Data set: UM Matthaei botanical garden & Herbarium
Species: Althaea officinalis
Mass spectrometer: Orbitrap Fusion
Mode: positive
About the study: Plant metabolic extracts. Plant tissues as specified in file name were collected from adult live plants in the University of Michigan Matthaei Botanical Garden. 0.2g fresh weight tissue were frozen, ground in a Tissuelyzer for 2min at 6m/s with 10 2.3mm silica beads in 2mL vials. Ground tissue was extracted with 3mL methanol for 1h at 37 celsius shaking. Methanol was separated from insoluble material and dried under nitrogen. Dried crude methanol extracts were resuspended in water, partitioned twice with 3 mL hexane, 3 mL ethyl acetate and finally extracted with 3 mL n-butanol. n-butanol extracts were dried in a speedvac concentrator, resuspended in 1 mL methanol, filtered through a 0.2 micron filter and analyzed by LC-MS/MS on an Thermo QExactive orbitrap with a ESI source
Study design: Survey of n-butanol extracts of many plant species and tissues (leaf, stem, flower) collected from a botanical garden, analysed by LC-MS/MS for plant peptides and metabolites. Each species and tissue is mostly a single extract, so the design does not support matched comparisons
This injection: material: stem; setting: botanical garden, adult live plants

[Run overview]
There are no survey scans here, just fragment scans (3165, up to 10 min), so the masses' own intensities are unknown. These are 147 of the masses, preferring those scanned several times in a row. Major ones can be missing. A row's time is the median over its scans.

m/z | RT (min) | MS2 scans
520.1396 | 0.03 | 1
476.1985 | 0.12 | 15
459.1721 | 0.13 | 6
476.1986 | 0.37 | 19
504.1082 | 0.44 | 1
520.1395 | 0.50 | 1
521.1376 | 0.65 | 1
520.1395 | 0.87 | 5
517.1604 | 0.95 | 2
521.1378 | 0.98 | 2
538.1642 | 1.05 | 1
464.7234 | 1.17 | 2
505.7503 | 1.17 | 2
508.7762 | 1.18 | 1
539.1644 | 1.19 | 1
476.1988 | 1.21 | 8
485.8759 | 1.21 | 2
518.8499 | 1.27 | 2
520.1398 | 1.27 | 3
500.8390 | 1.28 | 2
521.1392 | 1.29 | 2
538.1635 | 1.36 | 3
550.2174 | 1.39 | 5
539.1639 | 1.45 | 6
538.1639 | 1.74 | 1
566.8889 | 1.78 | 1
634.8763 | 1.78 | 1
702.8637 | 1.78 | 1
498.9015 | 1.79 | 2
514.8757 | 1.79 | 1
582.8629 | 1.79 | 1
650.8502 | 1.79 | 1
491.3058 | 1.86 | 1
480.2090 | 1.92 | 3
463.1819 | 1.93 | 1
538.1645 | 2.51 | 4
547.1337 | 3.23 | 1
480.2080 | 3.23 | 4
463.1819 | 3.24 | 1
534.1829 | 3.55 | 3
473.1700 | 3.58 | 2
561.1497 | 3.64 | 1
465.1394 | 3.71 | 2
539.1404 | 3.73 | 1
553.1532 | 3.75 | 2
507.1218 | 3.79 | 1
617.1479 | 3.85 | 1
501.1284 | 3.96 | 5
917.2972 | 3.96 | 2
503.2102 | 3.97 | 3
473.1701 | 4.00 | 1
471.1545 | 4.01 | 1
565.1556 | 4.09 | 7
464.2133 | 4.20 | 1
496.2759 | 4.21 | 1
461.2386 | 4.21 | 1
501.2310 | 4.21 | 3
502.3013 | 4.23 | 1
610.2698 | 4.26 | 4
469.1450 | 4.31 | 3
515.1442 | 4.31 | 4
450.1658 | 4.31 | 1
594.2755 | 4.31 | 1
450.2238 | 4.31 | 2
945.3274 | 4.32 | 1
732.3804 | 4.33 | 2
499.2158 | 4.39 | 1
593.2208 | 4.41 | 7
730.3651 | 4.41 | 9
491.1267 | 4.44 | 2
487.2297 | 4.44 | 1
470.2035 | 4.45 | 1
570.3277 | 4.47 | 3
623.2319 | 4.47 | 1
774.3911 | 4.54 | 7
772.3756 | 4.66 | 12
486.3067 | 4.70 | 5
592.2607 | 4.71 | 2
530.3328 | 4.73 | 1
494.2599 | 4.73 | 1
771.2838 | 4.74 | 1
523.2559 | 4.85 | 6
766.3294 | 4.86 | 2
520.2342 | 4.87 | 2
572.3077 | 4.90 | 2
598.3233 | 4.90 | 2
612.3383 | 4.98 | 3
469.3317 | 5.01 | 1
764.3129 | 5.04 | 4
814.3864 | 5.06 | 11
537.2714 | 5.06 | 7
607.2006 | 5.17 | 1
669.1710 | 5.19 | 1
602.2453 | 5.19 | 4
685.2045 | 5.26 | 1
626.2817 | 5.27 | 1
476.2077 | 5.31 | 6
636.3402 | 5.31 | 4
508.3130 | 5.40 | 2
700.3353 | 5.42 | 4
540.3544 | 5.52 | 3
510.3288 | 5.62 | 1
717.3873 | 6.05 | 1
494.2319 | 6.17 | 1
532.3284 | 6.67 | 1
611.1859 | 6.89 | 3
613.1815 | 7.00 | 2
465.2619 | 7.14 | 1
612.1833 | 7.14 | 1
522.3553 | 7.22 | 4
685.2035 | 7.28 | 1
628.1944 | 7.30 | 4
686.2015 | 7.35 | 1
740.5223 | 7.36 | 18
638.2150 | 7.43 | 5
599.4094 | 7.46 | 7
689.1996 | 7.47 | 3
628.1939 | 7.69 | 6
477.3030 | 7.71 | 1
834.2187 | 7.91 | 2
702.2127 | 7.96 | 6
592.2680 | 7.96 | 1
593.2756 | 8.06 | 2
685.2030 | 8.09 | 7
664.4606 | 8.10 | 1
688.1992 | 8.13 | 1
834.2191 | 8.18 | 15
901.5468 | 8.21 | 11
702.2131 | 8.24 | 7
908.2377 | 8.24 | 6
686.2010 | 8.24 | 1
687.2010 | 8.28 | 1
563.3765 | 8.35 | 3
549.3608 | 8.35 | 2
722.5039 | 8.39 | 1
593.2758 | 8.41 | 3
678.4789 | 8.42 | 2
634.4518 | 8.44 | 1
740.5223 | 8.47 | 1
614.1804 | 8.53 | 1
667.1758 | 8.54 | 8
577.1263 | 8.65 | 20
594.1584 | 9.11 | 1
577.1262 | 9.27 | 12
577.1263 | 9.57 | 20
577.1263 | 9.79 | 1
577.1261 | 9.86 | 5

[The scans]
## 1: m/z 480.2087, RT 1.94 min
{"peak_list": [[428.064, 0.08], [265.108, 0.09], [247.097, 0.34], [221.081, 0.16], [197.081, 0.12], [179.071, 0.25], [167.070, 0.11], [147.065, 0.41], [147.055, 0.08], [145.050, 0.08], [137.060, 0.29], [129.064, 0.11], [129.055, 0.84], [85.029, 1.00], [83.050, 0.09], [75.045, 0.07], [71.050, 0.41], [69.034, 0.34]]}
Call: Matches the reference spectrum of Verbasoside. Formula C20H30O12, ion [M+NH4]+, structure CC1OC(OC2C(O)C(CO)OC(OCCc3ccc(O)c(O)c3)C2O)C(O)C(O)C1O. Isomers are not excluded.
Assigned peaks: m/z 247.097 C14H15O4+; m/z 221.081 C12H13O4+; m/z 179.071 C10H11O3+; m/z 147.065 C6H11O4+; m/z 145.050 C6H9O4+; m/z 137.060 C8H9O2+; m/z 129.055 C6H9O3+; m/z 85.029 C4H5O2+; m/z 83.050 C5H7O+; m/z 75.045 C3H7O2+; m/z 71.050 C4H7O+; m/z 69.034 C4H5O+

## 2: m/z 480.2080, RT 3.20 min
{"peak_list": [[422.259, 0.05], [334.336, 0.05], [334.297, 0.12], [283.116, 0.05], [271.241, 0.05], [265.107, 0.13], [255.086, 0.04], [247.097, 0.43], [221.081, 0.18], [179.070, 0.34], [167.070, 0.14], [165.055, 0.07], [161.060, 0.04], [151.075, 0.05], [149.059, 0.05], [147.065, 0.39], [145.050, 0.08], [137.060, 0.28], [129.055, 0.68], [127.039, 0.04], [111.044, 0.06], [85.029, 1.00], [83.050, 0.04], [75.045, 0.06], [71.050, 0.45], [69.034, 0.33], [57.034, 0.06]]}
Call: C20H30O12, seen as [M+NH4]+. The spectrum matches Verbasoside, C1(O)C(C)OC(OC2C(O)C(CO)OC(OCCc3ccc(O)c(O)c3)C2O)C(O)C1O (MSI level 2). A positional isomer or stereoisomer could give the same spectrum.
Assigned peaks: m/z 247.097 C14H15O4+; m/z 221.081 C12H13O4+; m/z 179.070 C10H11O3+; m/z 147.065 C6H11O4+; m/z 145.050 C6H9O4+; m/z 137.060 C8H9O2+; m/z 129.055 C6H9O3+; m/z 127.039 C6H7O3+; m/z 111.044 C6H7O2+; m/z 85.029 C4H5O2+; m/z 83.050 C5H7O+; m/z 75.045 C3H7O2+; m/z 71.050 C4H7O+; m/z 69.034 C4H5O+

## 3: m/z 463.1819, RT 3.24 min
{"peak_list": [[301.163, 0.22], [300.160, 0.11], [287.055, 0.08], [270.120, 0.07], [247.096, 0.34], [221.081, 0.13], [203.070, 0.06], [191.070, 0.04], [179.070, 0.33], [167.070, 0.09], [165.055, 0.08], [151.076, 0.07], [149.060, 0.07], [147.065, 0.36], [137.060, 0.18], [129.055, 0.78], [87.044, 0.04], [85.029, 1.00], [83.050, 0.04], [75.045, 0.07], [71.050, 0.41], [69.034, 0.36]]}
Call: Comes out with scan 2, and together they fit one molecule, C20H30O12, as [M+NH4]+ there and [M+H]+ here. From this scan alone: [M+H]+ of C20H30O12; probably Forsythoside E, CC1OC(OCC2OC(OCCc3ccc(O)c(O)c3)C(O)C(O)C2O)C(O)C(O)C1O or a near isomer. (p = 0.84).
Assigned peaks: m/z 247.096 C14H15O4+; m/z 221.081 C12H13O4+; m/z 203.070 C12H11O3+; m/z 191.070 C11H11O3+; m/z 179.070 C10H11O3+; m/z 165.055 C9H9O3+; m/z 151.076 C9H11O2+; m/z 149.060 C9H9O2+; m/z 147.065 C6H11O4+; m/z 137.060 C8H9O2+; m/z 129.055 C6H9O3+; m/z 87.044 C4H7O2+; m/z 85.029 C4H5O2+; m/z 83.050 C5H7O+; m/z 75.045 C3H7O2+; m/z 71.050 C4H7O+; m/z 69.034 C4H5O+

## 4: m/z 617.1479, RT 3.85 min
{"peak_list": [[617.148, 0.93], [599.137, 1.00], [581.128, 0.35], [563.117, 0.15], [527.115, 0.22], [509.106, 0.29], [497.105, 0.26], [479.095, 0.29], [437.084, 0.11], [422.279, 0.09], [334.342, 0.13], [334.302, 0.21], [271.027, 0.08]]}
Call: [M+Na]+ of C27H30O15, probably Vicenin 2, O=c1cc(-c2ccc(O)cc2)oc2c(C3OC(CO)C(O)C(O)C3O)c(O)c(C3OC(CO)C(O)C(O)C3O)c(O)c12. (p = 0.81).
Candidates for C27H30O15 [M+Na]+, with the chance of each: Vicenin 2, O=c1cc(-c2ccc(O)cc2)oc2c(C3OC(CO)C(O)C(O)C3O)c(O)c(C3OC(CO)C(O)C(O)C3O)c(O)c12 (0.81); O=c1c(-c2ccc(O)cc2)coc2c(C3OC(CO)C(O)C(O)C3O)c(O)c(C3OC(CO)C(O)C(O)C3O)c(O)c12 (0.04); other (0.15)
Assigned peaks: m/z 617.148 C27H30NaO15+ (precursor); m/z 599.137 C27H28NaO14+ (H2O lost); m/z 527.115 C24H24NaO12+ (C3H6O3 lost); m/z 497.105 C23H22NaO11+ (C4H8O4 lost); m/z 479.095 C23H20NaO10+ (C4H10O5 lost); m/z 437.084 C21H18NaO9+ (C6H12O6 lost)

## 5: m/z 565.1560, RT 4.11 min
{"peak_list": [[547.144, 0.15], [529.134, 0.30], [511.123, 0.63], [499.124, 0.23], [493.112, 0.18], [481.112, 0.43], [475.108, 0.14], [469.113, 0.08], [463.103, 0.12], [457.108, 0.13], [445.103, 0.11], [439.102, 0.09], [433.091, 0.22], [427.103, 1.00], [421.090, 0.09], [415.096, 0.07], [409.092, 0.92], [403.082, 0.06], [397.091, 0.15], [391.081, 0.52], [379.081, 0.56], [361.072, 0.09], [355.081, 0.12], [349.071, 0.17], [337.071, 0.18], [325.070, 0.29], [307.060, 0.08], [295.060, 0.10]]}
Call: C26H28O14, seen as [M+H]+. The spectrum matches Isoschaftoside, O=c1cc(-c2ccc(O)cc2)oc2c(C3OC(CO)C(O)C(O)C3O)c(O)c(C3OCC(O)C(O)C3O)c(O)c12 (MSI level 2). The isomer Schaftoside (O=c1cc(-c2ccc(O)cc2)oc2c(C3OCC(O)C(O)C3O)c(O)c(C3OC(CO)C(O)C(O)C3O)c(O)c12) fits about as well.
Assigned peaks: m/z 529.134 C26H25O12+ (2 H2O lost); m/z 511.123 C26H23O11+ (3 H2O lost); m/z 499.124 C25H23O11+; m/z 493.112 C26H21O10+; m/z 481.112 C25H21O10+; m/z 475.108 C19H23O14+ (C7H6 lost); m/z 469.113 C24H21O10+; m/z 463.103 C25H19O9+; m/z 439.102 C23H19O9+; m/z 433.091 C24H17O8+; m/z 427.103 C22H19O9+ (C4H10O5 lost); m/z 403.082 C23H15O7+; m/z 397.091 C21H17O8+ (C5H12O6 lost); m/z 355.081 C19H15O7+; m/z 337.071 C19H13O6+; m/z 325.070 C18H13O6+; m/z 307.060 C18H11O5+; m/z 295.060 C17H11O5+

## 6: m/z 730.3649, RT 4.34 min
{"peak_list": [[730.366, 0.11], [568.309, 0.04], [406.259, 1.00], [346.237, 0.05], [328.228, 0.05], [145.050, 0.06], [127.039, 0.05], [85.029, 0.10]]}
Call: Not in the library, but it fragments like Steviolbioside (C=C1CC23CCC4C(C)(C(=O)O)CCCC4(C)C2CCC1(OC1OC(CO)C(O)C(O)C1OC1OC(CO)C(O)C(O)C1O)C3) offset by +87.0320 = +C3H5NO2. (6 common, 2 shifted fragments) Formula C35H55NO15, [M+H]+. The formula is firmer than the structure.
Assigned peaks: m/z 730.366 C35H56NO15+ (precursor); m/z 406.259 C23H36NO5+; m/z 145.050 C6H9O4+; m/z 127.039 C6H7O3+; m/z 85.029 C4H5O2+

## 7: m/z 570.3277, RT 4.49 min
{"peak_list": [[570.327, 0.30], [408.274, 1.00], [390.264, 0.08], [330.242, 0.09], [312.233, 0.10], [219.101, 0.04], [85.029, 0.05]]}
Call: Likely formula C29H47NO10 ([M+H]+, ion C29H48NO10+). (p = 0.76).
Assigned peaks: m/z 570.327 C29H48NO10+ (precursor); m/z 408.274 C23H38NO5+ (C6H10O5 lost); m/z 390.264 C23H36NO4+ (C6H12O6 lost); m/z 330.242 C21H32NO2+; m/z 312.233 C21H30NO+; m/z 219.101 C13H15O3+; m/z 85.029 C4H5O2+

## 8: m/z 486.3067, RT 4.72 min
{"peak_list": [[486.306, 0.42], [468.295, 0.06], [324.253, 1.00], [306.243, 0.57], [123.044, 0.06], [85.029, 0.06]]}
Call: Likely formula C25H43NO8 ([M+H]+, ion C25H44NO8+). (p = 0.99).
Assigned peaks: m/z 486.306 C25H44NO8+ (precursor); m/z 468.295 C25H42NO7+ (H2O lost); m/z 324.253 C19H34NO3+ (C6H10O5 lost); m/z 306.243 C19H32NO2+ (C6H12O6 lost); m/z 123.044 C7H7O2+; m/z 85.029 C4H5O2+

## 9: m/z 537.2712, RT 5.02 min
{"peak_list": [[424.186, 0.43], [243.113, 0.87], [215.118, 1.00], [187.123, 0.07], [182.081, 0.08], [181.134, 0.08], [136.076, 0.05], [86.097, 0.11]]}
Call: Likely formula C29H36N4O6 ([M+H]+, ion C29H37N4O6+). (p = 0.99). Likely class: Carboxylic acids and derivatives.
Assigned peaks: m/z 424.186 C23H26N3O5+ (C6H11NO lost); m/z 243.113 C14H15N2O2+; m/z 215.118 C13H15N2O+; m/z 187.123 C12H15N2+; m/z 182.081 C9H12NO3+; m/z 181.134 C10H17N2O+; m/z 136.076 C8H10NO+; m/z 86.097 C5H12N+

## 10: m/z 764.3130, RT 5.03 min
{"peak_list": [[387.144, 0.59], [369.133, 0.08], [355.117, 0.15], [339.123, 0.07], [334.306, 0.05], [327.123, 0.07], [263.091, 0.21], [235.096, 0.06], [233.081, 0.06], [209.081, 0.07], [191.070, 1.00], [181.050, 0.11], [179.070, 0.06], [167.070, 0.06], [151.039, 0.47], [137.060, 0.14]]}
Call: [M+NH4]+ of C37H46O16; a weak lead is COc1cc(C2OC(c3cc(OC)c(OC(CO)C(O)c4ccc(OC5OC(CO)C(O)C(O)C5O)c(OC)c4)c(OC)c3)C3COCC23)ccc1O or something close to it. (p = 0.52). Likely class: Lignan glycosides.
Assigned peaks: m/z 387.144 C21H23O7+; m/z 369.133 C21H21O6+; m/z 355.117 C20H19O6+; m/z 339.123 C20H19O5+; m/z 327.123 C19H19O5+; m/z 263.091 C14H15O5+; m/z 235.096 C13H15O4+; m/z 233.081 C13H13O4+; m/z 209.081 C11H13O4+; m/z 191.070 C11H11O3+; m/z 181.050 C9H9O4+; m/z 179.070 C10H11O3+; m/z 151.039 C8H7O3+; m/z 137.060 C8H9O2+

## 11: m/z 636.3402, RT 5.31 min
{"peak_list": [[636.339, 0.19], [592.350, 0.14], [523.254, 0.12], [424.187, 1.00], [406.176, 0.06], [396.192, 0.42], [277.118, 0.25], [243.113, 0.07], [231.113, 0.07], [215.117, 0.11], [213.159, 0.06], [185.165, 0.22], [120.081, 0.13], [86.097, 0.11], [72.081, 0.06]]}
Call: Likely formula C34H45N5O7 ([M+H]+, ion C34H46N5O7+). (p = 0.90).
Assigned peaks: m/z 636.339 C34H46N5O7+ (precursor); m/z 592.350 C33H46N5O5+ (CO2 lost); m/z 523.254 C28H35N4O6+ (C6H11NO lost); m/z 424.187 C23H26N3O5+; m/z 406.176 C23H24N3O4+; m/z 396.192 C22H26N3O4+; m/z 277.118 C14H17N2O4+; m/z 243.113 C14H15N2O2+; m/z 231.113 C13H15N2O2+; m/z 215.117 C13H15N2O+; m/z 213.159 C11H21N2O2+; m/z 185.165 C10H21N2O+; m/z 120.081 C8H10N+; m/z 86.097 C5H12N+; m/z 72.081 C4H10N+

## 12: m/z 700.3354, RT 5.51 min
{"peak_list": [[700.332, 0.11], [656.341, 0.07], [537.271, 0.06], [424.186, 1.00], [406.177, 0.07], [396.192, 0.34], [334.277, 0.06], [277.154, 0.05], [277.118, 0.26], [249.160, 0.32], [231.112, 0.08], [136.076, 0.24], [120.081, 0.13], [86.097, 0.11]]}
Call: Likely formula C38H45N5O8 ([M+H]+, ion C38H46N5O8+). (p = 0.89).
Assigned peaks: m/z 700.332 C38H46N5O8+ (precursor); m/z 537.271 C29H37N4O6+ (C9H9NO2 lost); m/z 424.186 C23H26N3O5+; m/z 406.177 C23H24N3O4+; m/z 396.192 C22H26N3O4+; m/z 277.118 C14H17N2O4+; m/z 249.160 C14H21N2O2+; m/z 231.112 C13H15N2O2+; m/z 136.076 C8H10NO+; m/z 120.081 C8H10N+; m/z 86.097 C5H12N+

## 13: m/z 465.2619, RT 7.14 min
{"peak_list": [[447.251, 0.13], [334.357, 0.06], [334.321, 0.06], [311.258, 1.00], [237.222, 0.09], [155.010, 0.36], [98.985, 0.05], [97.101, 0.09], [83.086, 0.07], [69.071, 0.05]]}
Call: A weak lead: LPG 16:1, C22H43O9P, [M+H-H2O]+. (p = 0.60).
Assigned peaks: m/z 447.251 C22H40O7P+ (H2O lost); m/z 311.258 C19H35O3+ (C3H7O5P lost); m/z 237.222 C16H29O+; m/z 155.010 C3H8O5P+; m/z 98.985 H4O4P+; m/z 97.101 C7H13+; m/z 83.086 C6H11+; m/z 69.071 C5H9+

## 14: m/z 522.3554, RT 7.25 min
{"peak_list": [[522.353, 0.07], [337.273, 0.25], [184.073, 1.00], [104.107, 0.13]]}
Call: [M+H]+ of LPC 18:1, C26H52NO7P (rule-based lipid annotation).
Assigned peaks: m/z 522.353 C26H53NO7P+ (precursor); m/z 337.273 C21H37O3+; m/z 184.073 C5H15NO4P+; m/z 104.107 C5H14NO+

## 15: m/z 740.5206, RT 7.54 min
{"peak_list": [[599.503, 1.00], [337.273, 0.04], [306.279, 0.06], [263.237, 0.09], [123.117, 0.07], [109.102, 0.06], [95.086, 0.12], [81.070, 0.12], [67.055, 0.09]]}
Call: Level 3: PE 36:4 | C41H74NO8P | [M+H]+. Only the total of carbons and double bonds is known.
Assigned peaks: m/z 599.503 C39H67O4+ (C2H8NO4P lost); m/z 337.273 C21H37O3+; m/z 306.279 C20H36NO+; m/z 263.237 C18H31O+; m/z 123.117 C9H15+; m/z 109.102 C8H13+; m/z 95.086 C7H11+; m/z 81.070 C6H9+; m/z 67.055 C5H7+

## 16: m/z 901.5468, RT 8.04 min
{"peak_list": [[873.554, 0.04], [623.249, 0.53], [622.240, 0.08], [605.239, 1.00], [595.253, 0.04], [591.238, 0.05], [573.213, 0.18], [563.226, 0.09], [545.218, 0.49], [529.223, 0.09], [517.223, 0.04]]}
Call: Likely formula C55H72N4O7 ([M+H]+, ion C55H73N4O7+). (p = 0.85).
Assigned peaks: m/z 873.554 C54H73N4O6+ (CO lost); m/z 623.249 C35H35N4O7+; m/z 605.239 C35H33N4O6+; m/z 595.253 C34H35N4O6+; m/z 591.238 C37H35O7+; m/z 573.213 C34H29N4O5+; m/z 545.218 C33H29N4O4+

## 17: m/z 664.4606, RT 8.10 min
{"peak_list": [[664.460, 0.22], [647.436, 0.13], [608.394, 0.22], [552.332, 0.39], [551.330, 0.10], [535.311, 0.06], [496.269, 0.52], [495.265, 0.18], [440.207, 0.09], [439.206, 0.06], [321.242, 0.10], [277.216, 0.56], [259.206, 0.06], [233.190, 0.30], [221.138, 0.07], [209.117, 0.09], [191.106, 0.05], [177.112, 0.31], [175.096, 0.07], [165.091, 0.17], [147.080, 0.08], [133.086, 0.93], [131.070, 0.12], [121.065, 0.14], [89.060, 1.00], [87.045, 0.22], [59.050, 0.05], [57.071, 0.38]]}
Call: Tentatively Oxtoxynol-10, CC(C)(C)CC(C)(C)c1ccc(OCCOCCOCCOCCOCCOCCOCCOCCOCCOCCO)cc1 (C34H62O11, [M+NH4]+). (p = 0.52).
Candidates for C34H62O11 [M+NH4]+, with the chance of each: Oxtoxynol-10, CC(C)(C)CC(C)(C)c1ccc(OCCOCCOCCOCCOCCOCCOCCOCCOCCOCCO)cc1 (0.52); CCCCCCCCc1ccccc1OCCOCCOCCOCCOCCOCCOCCOCCOCCOCCO (0.03); CCCCCC(C)(C)c1ccc(OCCOCCOCCOCCOCCOCCOCCOCCOCCOCCO)cc1 (0.03); other (0.42)
Assigned peaks: m/z 664.460 C34H66NO11+ (precursor); m/z 647.436 C34H63O11+ (NH3 lost); m/z 535.311 C26H47O11+ (C8H19N lost); m/z 321.242 C20H33O3+; m/z 277.216 C18H29O2+; m/z 259.206 C18H27O+; m/z 233.190 C16H25O+; m/z 221.138 C10H21O5+; m/z 209.117 C12H17O3+; m/z 191.106 C12H15O2+; m/z 177.112 C8H17O4+; m/z 175.096 C8H15O4+; m/z 165.091 C10H13O2+; m/z 147.080 C10H11O+; m/z 133.086 C6H13O3+; m/z 131.070 C6H11O3+; m/z 121.065 C8H9O+; m/z 89.060 C4H9O2+; m/z 87.045 C4H7O2+; m/z 59.050 C3H7O+; m/z 57.071 C4H9+

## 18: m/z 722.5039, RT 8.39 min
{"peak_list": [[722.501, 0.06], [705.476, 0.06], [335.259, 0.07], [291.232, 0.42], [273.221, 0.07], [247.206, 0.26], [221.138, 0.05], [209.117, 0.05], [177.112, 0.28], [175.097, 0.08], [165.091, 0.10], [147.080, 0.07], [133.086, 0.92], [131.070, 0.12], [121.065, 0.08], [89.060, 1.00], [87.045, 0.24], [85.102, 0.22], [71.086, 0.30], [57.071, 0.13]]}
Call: [M+NH4]+ of C37H68O12; a weak lead is CCCCCCCCCc1ccc(OCCOCCOCCOCCOCCOCCOCCOCCOCCOCCOCCO)cc1 or something close to it. (p = 0.53).
Candidates for C37H68O12 [M+NH4]+, with the chance of each: CCCCCCCCCc1ccc(OCCOCCOCCOCCOCCOCCOCCOCCOCCOCCOCCO)cc1 (0.37); CCCCCCC(C)(C)c1ccc(OCCOCCOCCOCCOCCOCCOCCOCCOCCOCCOCCO)cc1 (0.11); CCC(C)CCC(CC)c1ccc(OCCOCCOCCOCCOCCOCCOCCOCCOCCOCCOCCO)cc1 (0.06); other (0.46)
Assigned peaks: m/z 722.501 C37H72NO12+ (precursor); m/z 705.476 C37H69O12+ (NH3 lost); m/z 335.259 C21H35O3+; m/z 291.232 C19H31O2+; m/z 273.221 C19H29O+; m/z 247.206 C17H27O+; m/z 221.138 C10H21O5+; m/z 209.117 C12H17O3+; m/z 177.112 C8H17O4+; m/z 175.097 C8H15O4+; m/z 165.091 C10H13O2+; m/z 147.080 C10H11O+; m/z 133.086 C6H13O3+; m/z 131.070 C6H11O3+; m/z 121.065 C8H9O+; m/z 89.060 C4H9O2+; m/z 87.045 C4H7O2+; m/z 85.102 C6H13+; m/z 71.086 C5H11+; m/z 57.071 C4H9+

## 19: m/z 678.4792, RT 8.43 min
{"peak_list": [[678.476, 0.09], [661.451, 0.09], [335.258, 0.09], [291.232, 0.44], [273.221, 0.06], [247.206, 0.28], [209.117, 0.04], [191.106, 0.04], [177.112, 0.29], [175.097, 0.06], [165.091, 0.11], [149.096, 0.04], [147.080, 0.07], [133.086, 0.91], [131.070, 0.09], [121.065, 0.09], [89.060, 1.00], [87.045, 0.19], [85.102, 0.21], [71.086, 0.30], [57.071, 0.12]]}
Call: [M+NH4]+ of C35H64O11; a weak lead is CCCCCCCCCc1ccc(OCCOCCOCCOCCOCCOCCOCCOCCOCCOCCO)cc1 or something close to it. (p = 0.52).
Candidates for C35H64O11 [M+NH4]+, with the chance of each: CCCCCCCCCc1ccc(OCCOCCOCCOCCOCCOCCOCCOCCOCCOCCO)cc1 (0.18); CCCCCCC(C)(C)c1ccc(OCCOCCOCCOCCOCCOCCOCCOCCOCCOCCO)cc1 (0.14); CC(C)CC(C)CC(C)c1ccc(OCCOCCOCCOCCOCCOCCOCCOCCOCCOCCO)cc1 (0.06); other (0.62)
Assigned peaks: m/z 678.476 C35H68NO11+ (precursor); m/z 661.451 C35H65O11+ (NH3 lost); m/z 335.258 C21H35O3+; m/z 291.232 C19H31O2+; m/z 273.221 C19H29O+; m/z 247.206 C17H27O+; m/z 209.117 C12H17O3+; m/z 177.112 C8H17O4+; m/z 175.097 C8H15O4+; m/z 165.091 C10H13O2+; m/z 149.096 C10H13O+; m/z 147.080 C10H11O+; m/z 133.086 C6H13O3+; m/z 131.070 C6H11O3+; m/z 121.065 C8H9O+; m/z 89.060 C4H9O2+; m/z 87.045 C4H7O2+; m/z 85.102 C6H13+; m/z 71.086 C5H11+; m/z 57.071 C4H9+

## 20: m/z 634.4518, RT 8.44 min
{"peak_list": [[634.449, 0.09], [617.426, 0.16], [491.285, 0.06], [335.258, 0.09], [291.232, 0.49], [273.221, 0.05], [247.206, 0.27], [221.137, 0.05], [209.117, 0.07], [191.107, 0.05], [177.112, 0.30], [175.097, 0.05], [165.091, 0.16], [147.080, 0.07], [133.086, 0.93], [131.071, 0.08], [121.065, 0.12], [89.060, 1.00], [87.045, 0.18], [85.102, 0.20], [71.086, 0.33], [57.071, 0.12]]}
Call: [M+NH4]+ of Nonoxynol-9 (C33H60O10); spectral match. CCCCCCCCCc1ccc(OCCOCCOCCOCCOCCOCCOCCOCCOCCO)cc1.
Assigned peaks: m/z 634.449 C33H64NO10+ (precursor); m/z 617.426 C33H61O10+ (NH3 lost); m/z 491.285 C24H43O10+ (C9H21N lost); m/z 335.258 C21H35O3+; m/z 291.232 C19H31O2+; m/z 273.221 C19H29O+; m/z 247.206 C17H27O+; m/z 209.117 C12H17O3+; m/z 191.107 C12H15O2+; m/z 177.112 C8H17O4+; m/z 175.097 C8H15O4+; m/z 165.091 C10H13O2+; m/z 147.080 C10H11O+; m/z 133.086 C6H13O3+; m/z 131.071 C6H11O3+; m/z 121.065 C8H9O+; m/z 89.060 C4H9O2+; m/z 87.045 C4H7O2+; m/z 85.102 C6H13+; m/z 71.086 C5H11+; m/z 57.071 C4H9+

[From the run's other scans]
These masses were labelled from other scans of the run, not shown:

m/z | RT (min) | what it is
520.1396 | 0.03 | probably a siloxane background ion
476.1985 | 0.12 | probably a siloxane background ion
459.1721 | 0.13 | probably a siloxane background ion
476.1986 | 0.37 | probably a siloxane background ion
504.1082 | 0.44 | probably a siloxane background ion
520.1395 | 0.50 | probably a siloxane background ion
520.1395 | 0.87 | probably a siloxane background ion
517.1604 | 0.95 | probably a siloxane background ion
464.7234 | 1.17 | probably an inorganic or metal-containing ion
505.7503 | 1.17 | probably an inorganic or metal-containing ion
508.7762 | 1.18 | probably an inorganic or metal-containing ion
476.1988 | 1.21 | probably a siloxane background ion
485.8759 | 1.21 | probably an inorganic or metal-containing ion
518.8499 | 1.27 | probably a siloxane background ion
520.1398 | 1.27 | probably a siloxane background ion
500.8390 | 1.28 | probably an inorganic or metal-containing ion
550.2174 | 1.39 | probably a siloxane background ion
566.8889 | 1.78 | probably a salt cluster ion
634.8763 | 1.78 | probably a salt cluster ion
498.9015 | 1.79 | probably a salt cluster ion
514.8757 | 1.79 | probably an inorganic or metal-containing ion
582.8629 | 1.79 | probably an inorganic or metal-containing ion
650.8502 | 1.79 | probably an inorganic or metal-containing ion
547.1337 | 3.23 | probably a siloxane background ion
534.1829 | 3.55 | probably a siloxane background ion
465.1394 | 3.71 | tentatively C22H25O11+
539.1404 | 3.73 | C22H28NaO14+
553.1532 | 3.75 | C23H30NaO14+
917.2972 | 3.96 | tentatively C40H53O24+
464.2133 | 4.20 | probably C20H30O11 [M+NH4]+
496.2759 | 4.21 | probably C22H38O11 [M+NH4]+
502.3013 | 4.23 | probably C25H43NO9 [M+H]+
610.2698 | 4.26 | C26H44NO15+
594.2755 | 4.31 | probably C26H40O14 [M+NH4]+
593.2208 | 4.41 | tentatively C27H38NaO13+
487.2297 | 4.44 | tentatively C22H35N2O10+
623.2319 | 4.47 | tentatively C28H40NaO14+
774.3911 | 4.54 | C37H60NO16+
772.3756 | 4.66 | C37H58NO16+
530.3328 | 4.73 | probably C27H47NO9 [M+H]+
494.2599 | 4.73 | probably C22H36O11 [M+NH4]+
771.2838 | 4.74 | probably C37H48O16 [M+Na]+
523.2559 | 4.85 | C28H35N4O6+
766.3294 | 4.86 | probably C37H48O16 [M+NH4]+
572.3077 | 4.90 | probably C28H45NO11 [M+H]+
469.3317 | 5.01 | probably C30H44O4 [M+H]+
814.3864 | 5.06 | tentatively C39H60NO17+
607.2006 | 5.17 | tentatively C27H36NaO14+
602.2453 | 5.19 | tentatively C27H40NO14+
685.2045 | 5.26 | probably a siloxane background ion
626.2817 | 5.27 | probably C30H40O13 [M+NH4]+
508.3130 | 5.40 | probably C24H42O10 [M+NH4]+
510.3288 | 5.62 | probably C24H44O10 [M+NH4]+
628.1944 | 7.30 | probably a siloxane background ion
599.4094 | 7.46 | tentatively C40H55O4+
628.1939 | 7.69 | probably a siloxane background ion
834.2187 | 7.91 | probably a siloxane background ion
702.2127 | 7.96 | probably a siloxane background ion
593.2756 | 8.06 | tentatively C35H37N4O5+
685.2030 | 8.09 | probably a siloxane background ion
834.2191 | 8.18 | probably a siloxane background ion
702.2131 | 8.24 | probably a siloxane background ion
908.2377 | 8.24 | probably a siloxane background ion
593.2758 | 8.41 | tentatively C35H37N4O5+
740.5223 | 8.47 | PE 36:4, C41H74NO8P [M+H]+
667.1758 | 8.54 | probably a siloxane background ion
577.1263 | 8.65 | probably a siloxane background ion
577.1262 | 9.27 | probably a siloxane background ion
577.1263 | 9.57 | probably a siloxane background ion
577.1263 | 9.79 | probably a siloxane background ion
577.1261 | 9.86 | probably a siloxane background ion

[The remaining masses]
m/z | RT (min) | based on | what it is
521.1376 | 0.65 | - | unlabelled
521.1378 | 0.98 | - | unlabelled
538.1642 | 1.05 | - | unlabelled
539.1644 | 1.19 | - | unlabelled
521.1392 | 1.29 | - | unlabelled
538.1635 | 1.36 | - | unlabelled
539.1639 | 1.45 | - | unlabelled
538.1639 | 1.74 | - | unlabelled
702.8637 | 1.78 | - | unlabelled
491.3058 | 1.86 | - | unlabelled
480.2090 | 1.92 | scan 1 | putatively Verbasoside or an isomer, C20H30O12 [M+NH4]+
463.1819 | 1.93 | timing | probably [M+H]+ of the molecule that gives 480.2090 (putatively Verbasoside or an isomer)
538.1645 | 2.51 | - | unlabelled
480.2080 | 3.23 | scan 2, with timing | putatively Verbasoside or an isomer, C20H30O12 [M+NH4]+, though it may just be [M+NH4]+ of the molecule that gives 463.1819 (likely Forsythoside E or an isomer)
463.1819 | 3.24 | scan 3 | likely Forsythoside E or an isomer, C20H30O12 [M+H]+
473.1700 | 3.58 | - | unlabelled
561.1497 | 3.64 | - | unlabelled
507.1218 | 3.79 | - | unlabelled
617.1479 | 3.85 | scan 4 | likely Vicenin 2, C27H30O15 [M+Na]+
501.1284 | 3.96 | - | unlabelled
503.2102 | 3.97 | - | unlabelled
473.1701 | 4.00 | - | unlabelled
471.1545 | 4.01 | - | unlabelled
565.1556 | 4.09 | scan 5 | putatively Isoschaftoside or an isomer, C26H28O14 [M+H]+
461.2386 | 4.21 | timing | probably [M+H-H2O]+ of the molecule that gives 496.2759 (C22H38O11)
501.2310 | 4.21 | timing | probably [M+Na]+ of the molecule that gives 496.2759 (C22H38O11)
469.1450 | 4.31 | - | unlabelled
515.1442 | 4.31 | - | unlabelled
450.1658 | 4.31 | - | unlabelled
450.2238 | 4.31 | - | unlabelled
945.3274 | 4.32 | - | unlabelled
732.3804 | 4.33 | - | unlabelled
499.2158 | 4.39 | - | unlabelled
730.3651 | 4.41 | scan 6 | probably C35H55NO15 [M+H]+
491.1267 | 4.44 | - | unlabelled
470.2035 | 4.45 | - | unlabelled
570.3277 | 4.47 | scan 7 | probably C29H47NO10 [M+H]+
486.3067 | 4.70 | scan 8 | probably C25H43NO8 [M+H]+
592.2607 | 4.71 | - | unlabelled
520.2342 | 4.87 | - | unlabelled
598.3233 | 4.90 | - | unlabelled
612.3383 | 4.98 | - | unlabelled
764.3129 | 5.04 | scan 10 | tentatively COc1cc(C2OC(c3cc(OC)c(OC(CO)C(O)c4ccc(OC5OC(CO)C(O)C(O)C5O)c(OC)c4)c(OC)c3)C3COCC23)ccc1O or an isomer, C37H46O16 [M+NH4]+
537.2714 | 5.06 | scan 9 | probably C29H36N4O6 [M+H]+
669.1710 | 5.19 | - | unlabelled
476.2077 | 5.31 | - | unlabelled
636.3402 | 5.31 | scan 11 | probably C34H45N5O7 [M+H]+
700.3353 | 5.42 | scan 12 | probably C38H45N5O8 [M+H]+
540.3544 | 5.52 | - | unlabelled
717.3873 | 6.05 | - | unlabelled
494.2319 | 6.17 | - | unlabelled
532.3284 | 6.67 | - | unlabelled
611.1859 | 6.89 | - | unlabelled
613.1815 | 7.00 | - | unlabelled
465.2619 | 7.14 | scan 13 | tentatively LPG 16:1, C22H43O9P [M+H-H2O]+
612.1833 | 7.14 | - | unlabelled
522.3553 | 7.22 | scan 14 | LPC 18:1, C26H52NO7P [M+H]+
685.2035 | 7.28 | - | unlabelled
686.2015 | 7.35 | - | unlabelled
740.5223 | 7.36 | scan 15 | PE 36:4, C41H74NO8P [M+H]+
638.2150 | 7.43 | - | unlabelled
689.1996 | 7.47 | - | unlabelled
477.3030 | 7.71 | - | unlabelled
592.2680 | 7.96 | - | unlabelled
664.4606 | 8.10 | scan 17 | tentatively Oxtoxynol-10, C34H62O11 [M+NH4]+, usually a lab contaminant
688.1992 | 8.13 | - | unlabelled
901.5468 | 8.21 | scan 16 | probably C55H72N4O7 [M+H]+
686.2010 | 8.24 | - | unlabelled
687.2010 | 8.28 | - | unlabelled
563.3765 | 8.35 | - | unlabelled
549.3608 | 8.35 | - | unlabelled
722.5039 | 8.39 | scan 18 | tentatively CCCCCCCCCc1ccc(OCCOCCOCCOCCOCCOCCOCCOCCOCCOCCOCCO)cc1 or an isomer, C37H68O12 [M+NH4]+, usually a lab contaminant
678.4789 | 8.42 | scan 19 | tentatively CCCCCCCCCc1ccc(OCCOCCOCCOCCOCCOCCOCCOCCOCCOCCO)cc1 or an isomer, C35H64O11 [M+NH4]+, usually a lab contaminant
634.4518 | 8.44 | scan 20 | putatively Nonoxynol-9, C33H60O10 [M+NH4]+, usually a lab contaminant
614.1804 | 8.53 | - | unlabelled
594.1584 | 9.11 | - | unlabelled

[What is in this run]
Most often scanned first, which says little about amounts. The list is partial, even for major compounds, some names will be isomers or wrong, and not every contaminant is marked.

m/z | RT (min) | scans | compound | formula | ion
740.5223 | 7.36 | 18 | PE 36:4 | C41H74NO8P | [M+H]+
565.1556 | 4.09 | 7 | putatively Isoschaftoside or an isomer | C26H28O14 | [M+H]+
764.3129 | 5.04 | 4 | tentatively COc1cc(C2OC(c3cc(OC)c(OC(CO)C(O)c4ccc(OC5OC(CO)C(O)C(O)C5O)c(OC)c4)c(OC)c3)C3COCC23)ccc1O or an isomer | C37H46O16 | [M+NH4]+
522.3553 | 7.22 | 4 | LPC 18:1 | C26H52NO7P | [M+H]+
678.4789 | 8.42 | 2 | tentatively CCCCCCCCCc1ccc(OCCOCCOCCOCCOCCOCCOCCOCCOCCOCCO)cc1 or an isomer, usually a lab contaminant | C35H64O11 | [M+NH4]+
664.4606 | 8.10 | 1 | tentatively Oxtoxynol-10, usually a lab contaminant | C34H62O11 | [M+NH4]+
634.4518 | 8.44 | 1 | putatively Nonoxynol-9, usually a lab contaminant | C33H60O10 | [M+NH4]+
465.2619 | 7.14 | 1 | tentatively LPG 16:1 | C22H43O9P | [M+H-H2O]+
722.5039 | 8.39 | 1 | tentatively CCCCCCCCCc1ccc(OCCOCCOCCOCCOCCOCCOCCOCCOCCOCCOCCO)cc1 or an isomer, usually a lab contaminant | C37H68O12 | [M+NH4]+
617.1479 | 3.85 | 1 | likely Vicenin 2 | C27H30O15 | [M+Na]+
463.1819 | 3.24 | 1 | likely Forsythoside E or an isomer | C20H30O12 | [M+H]+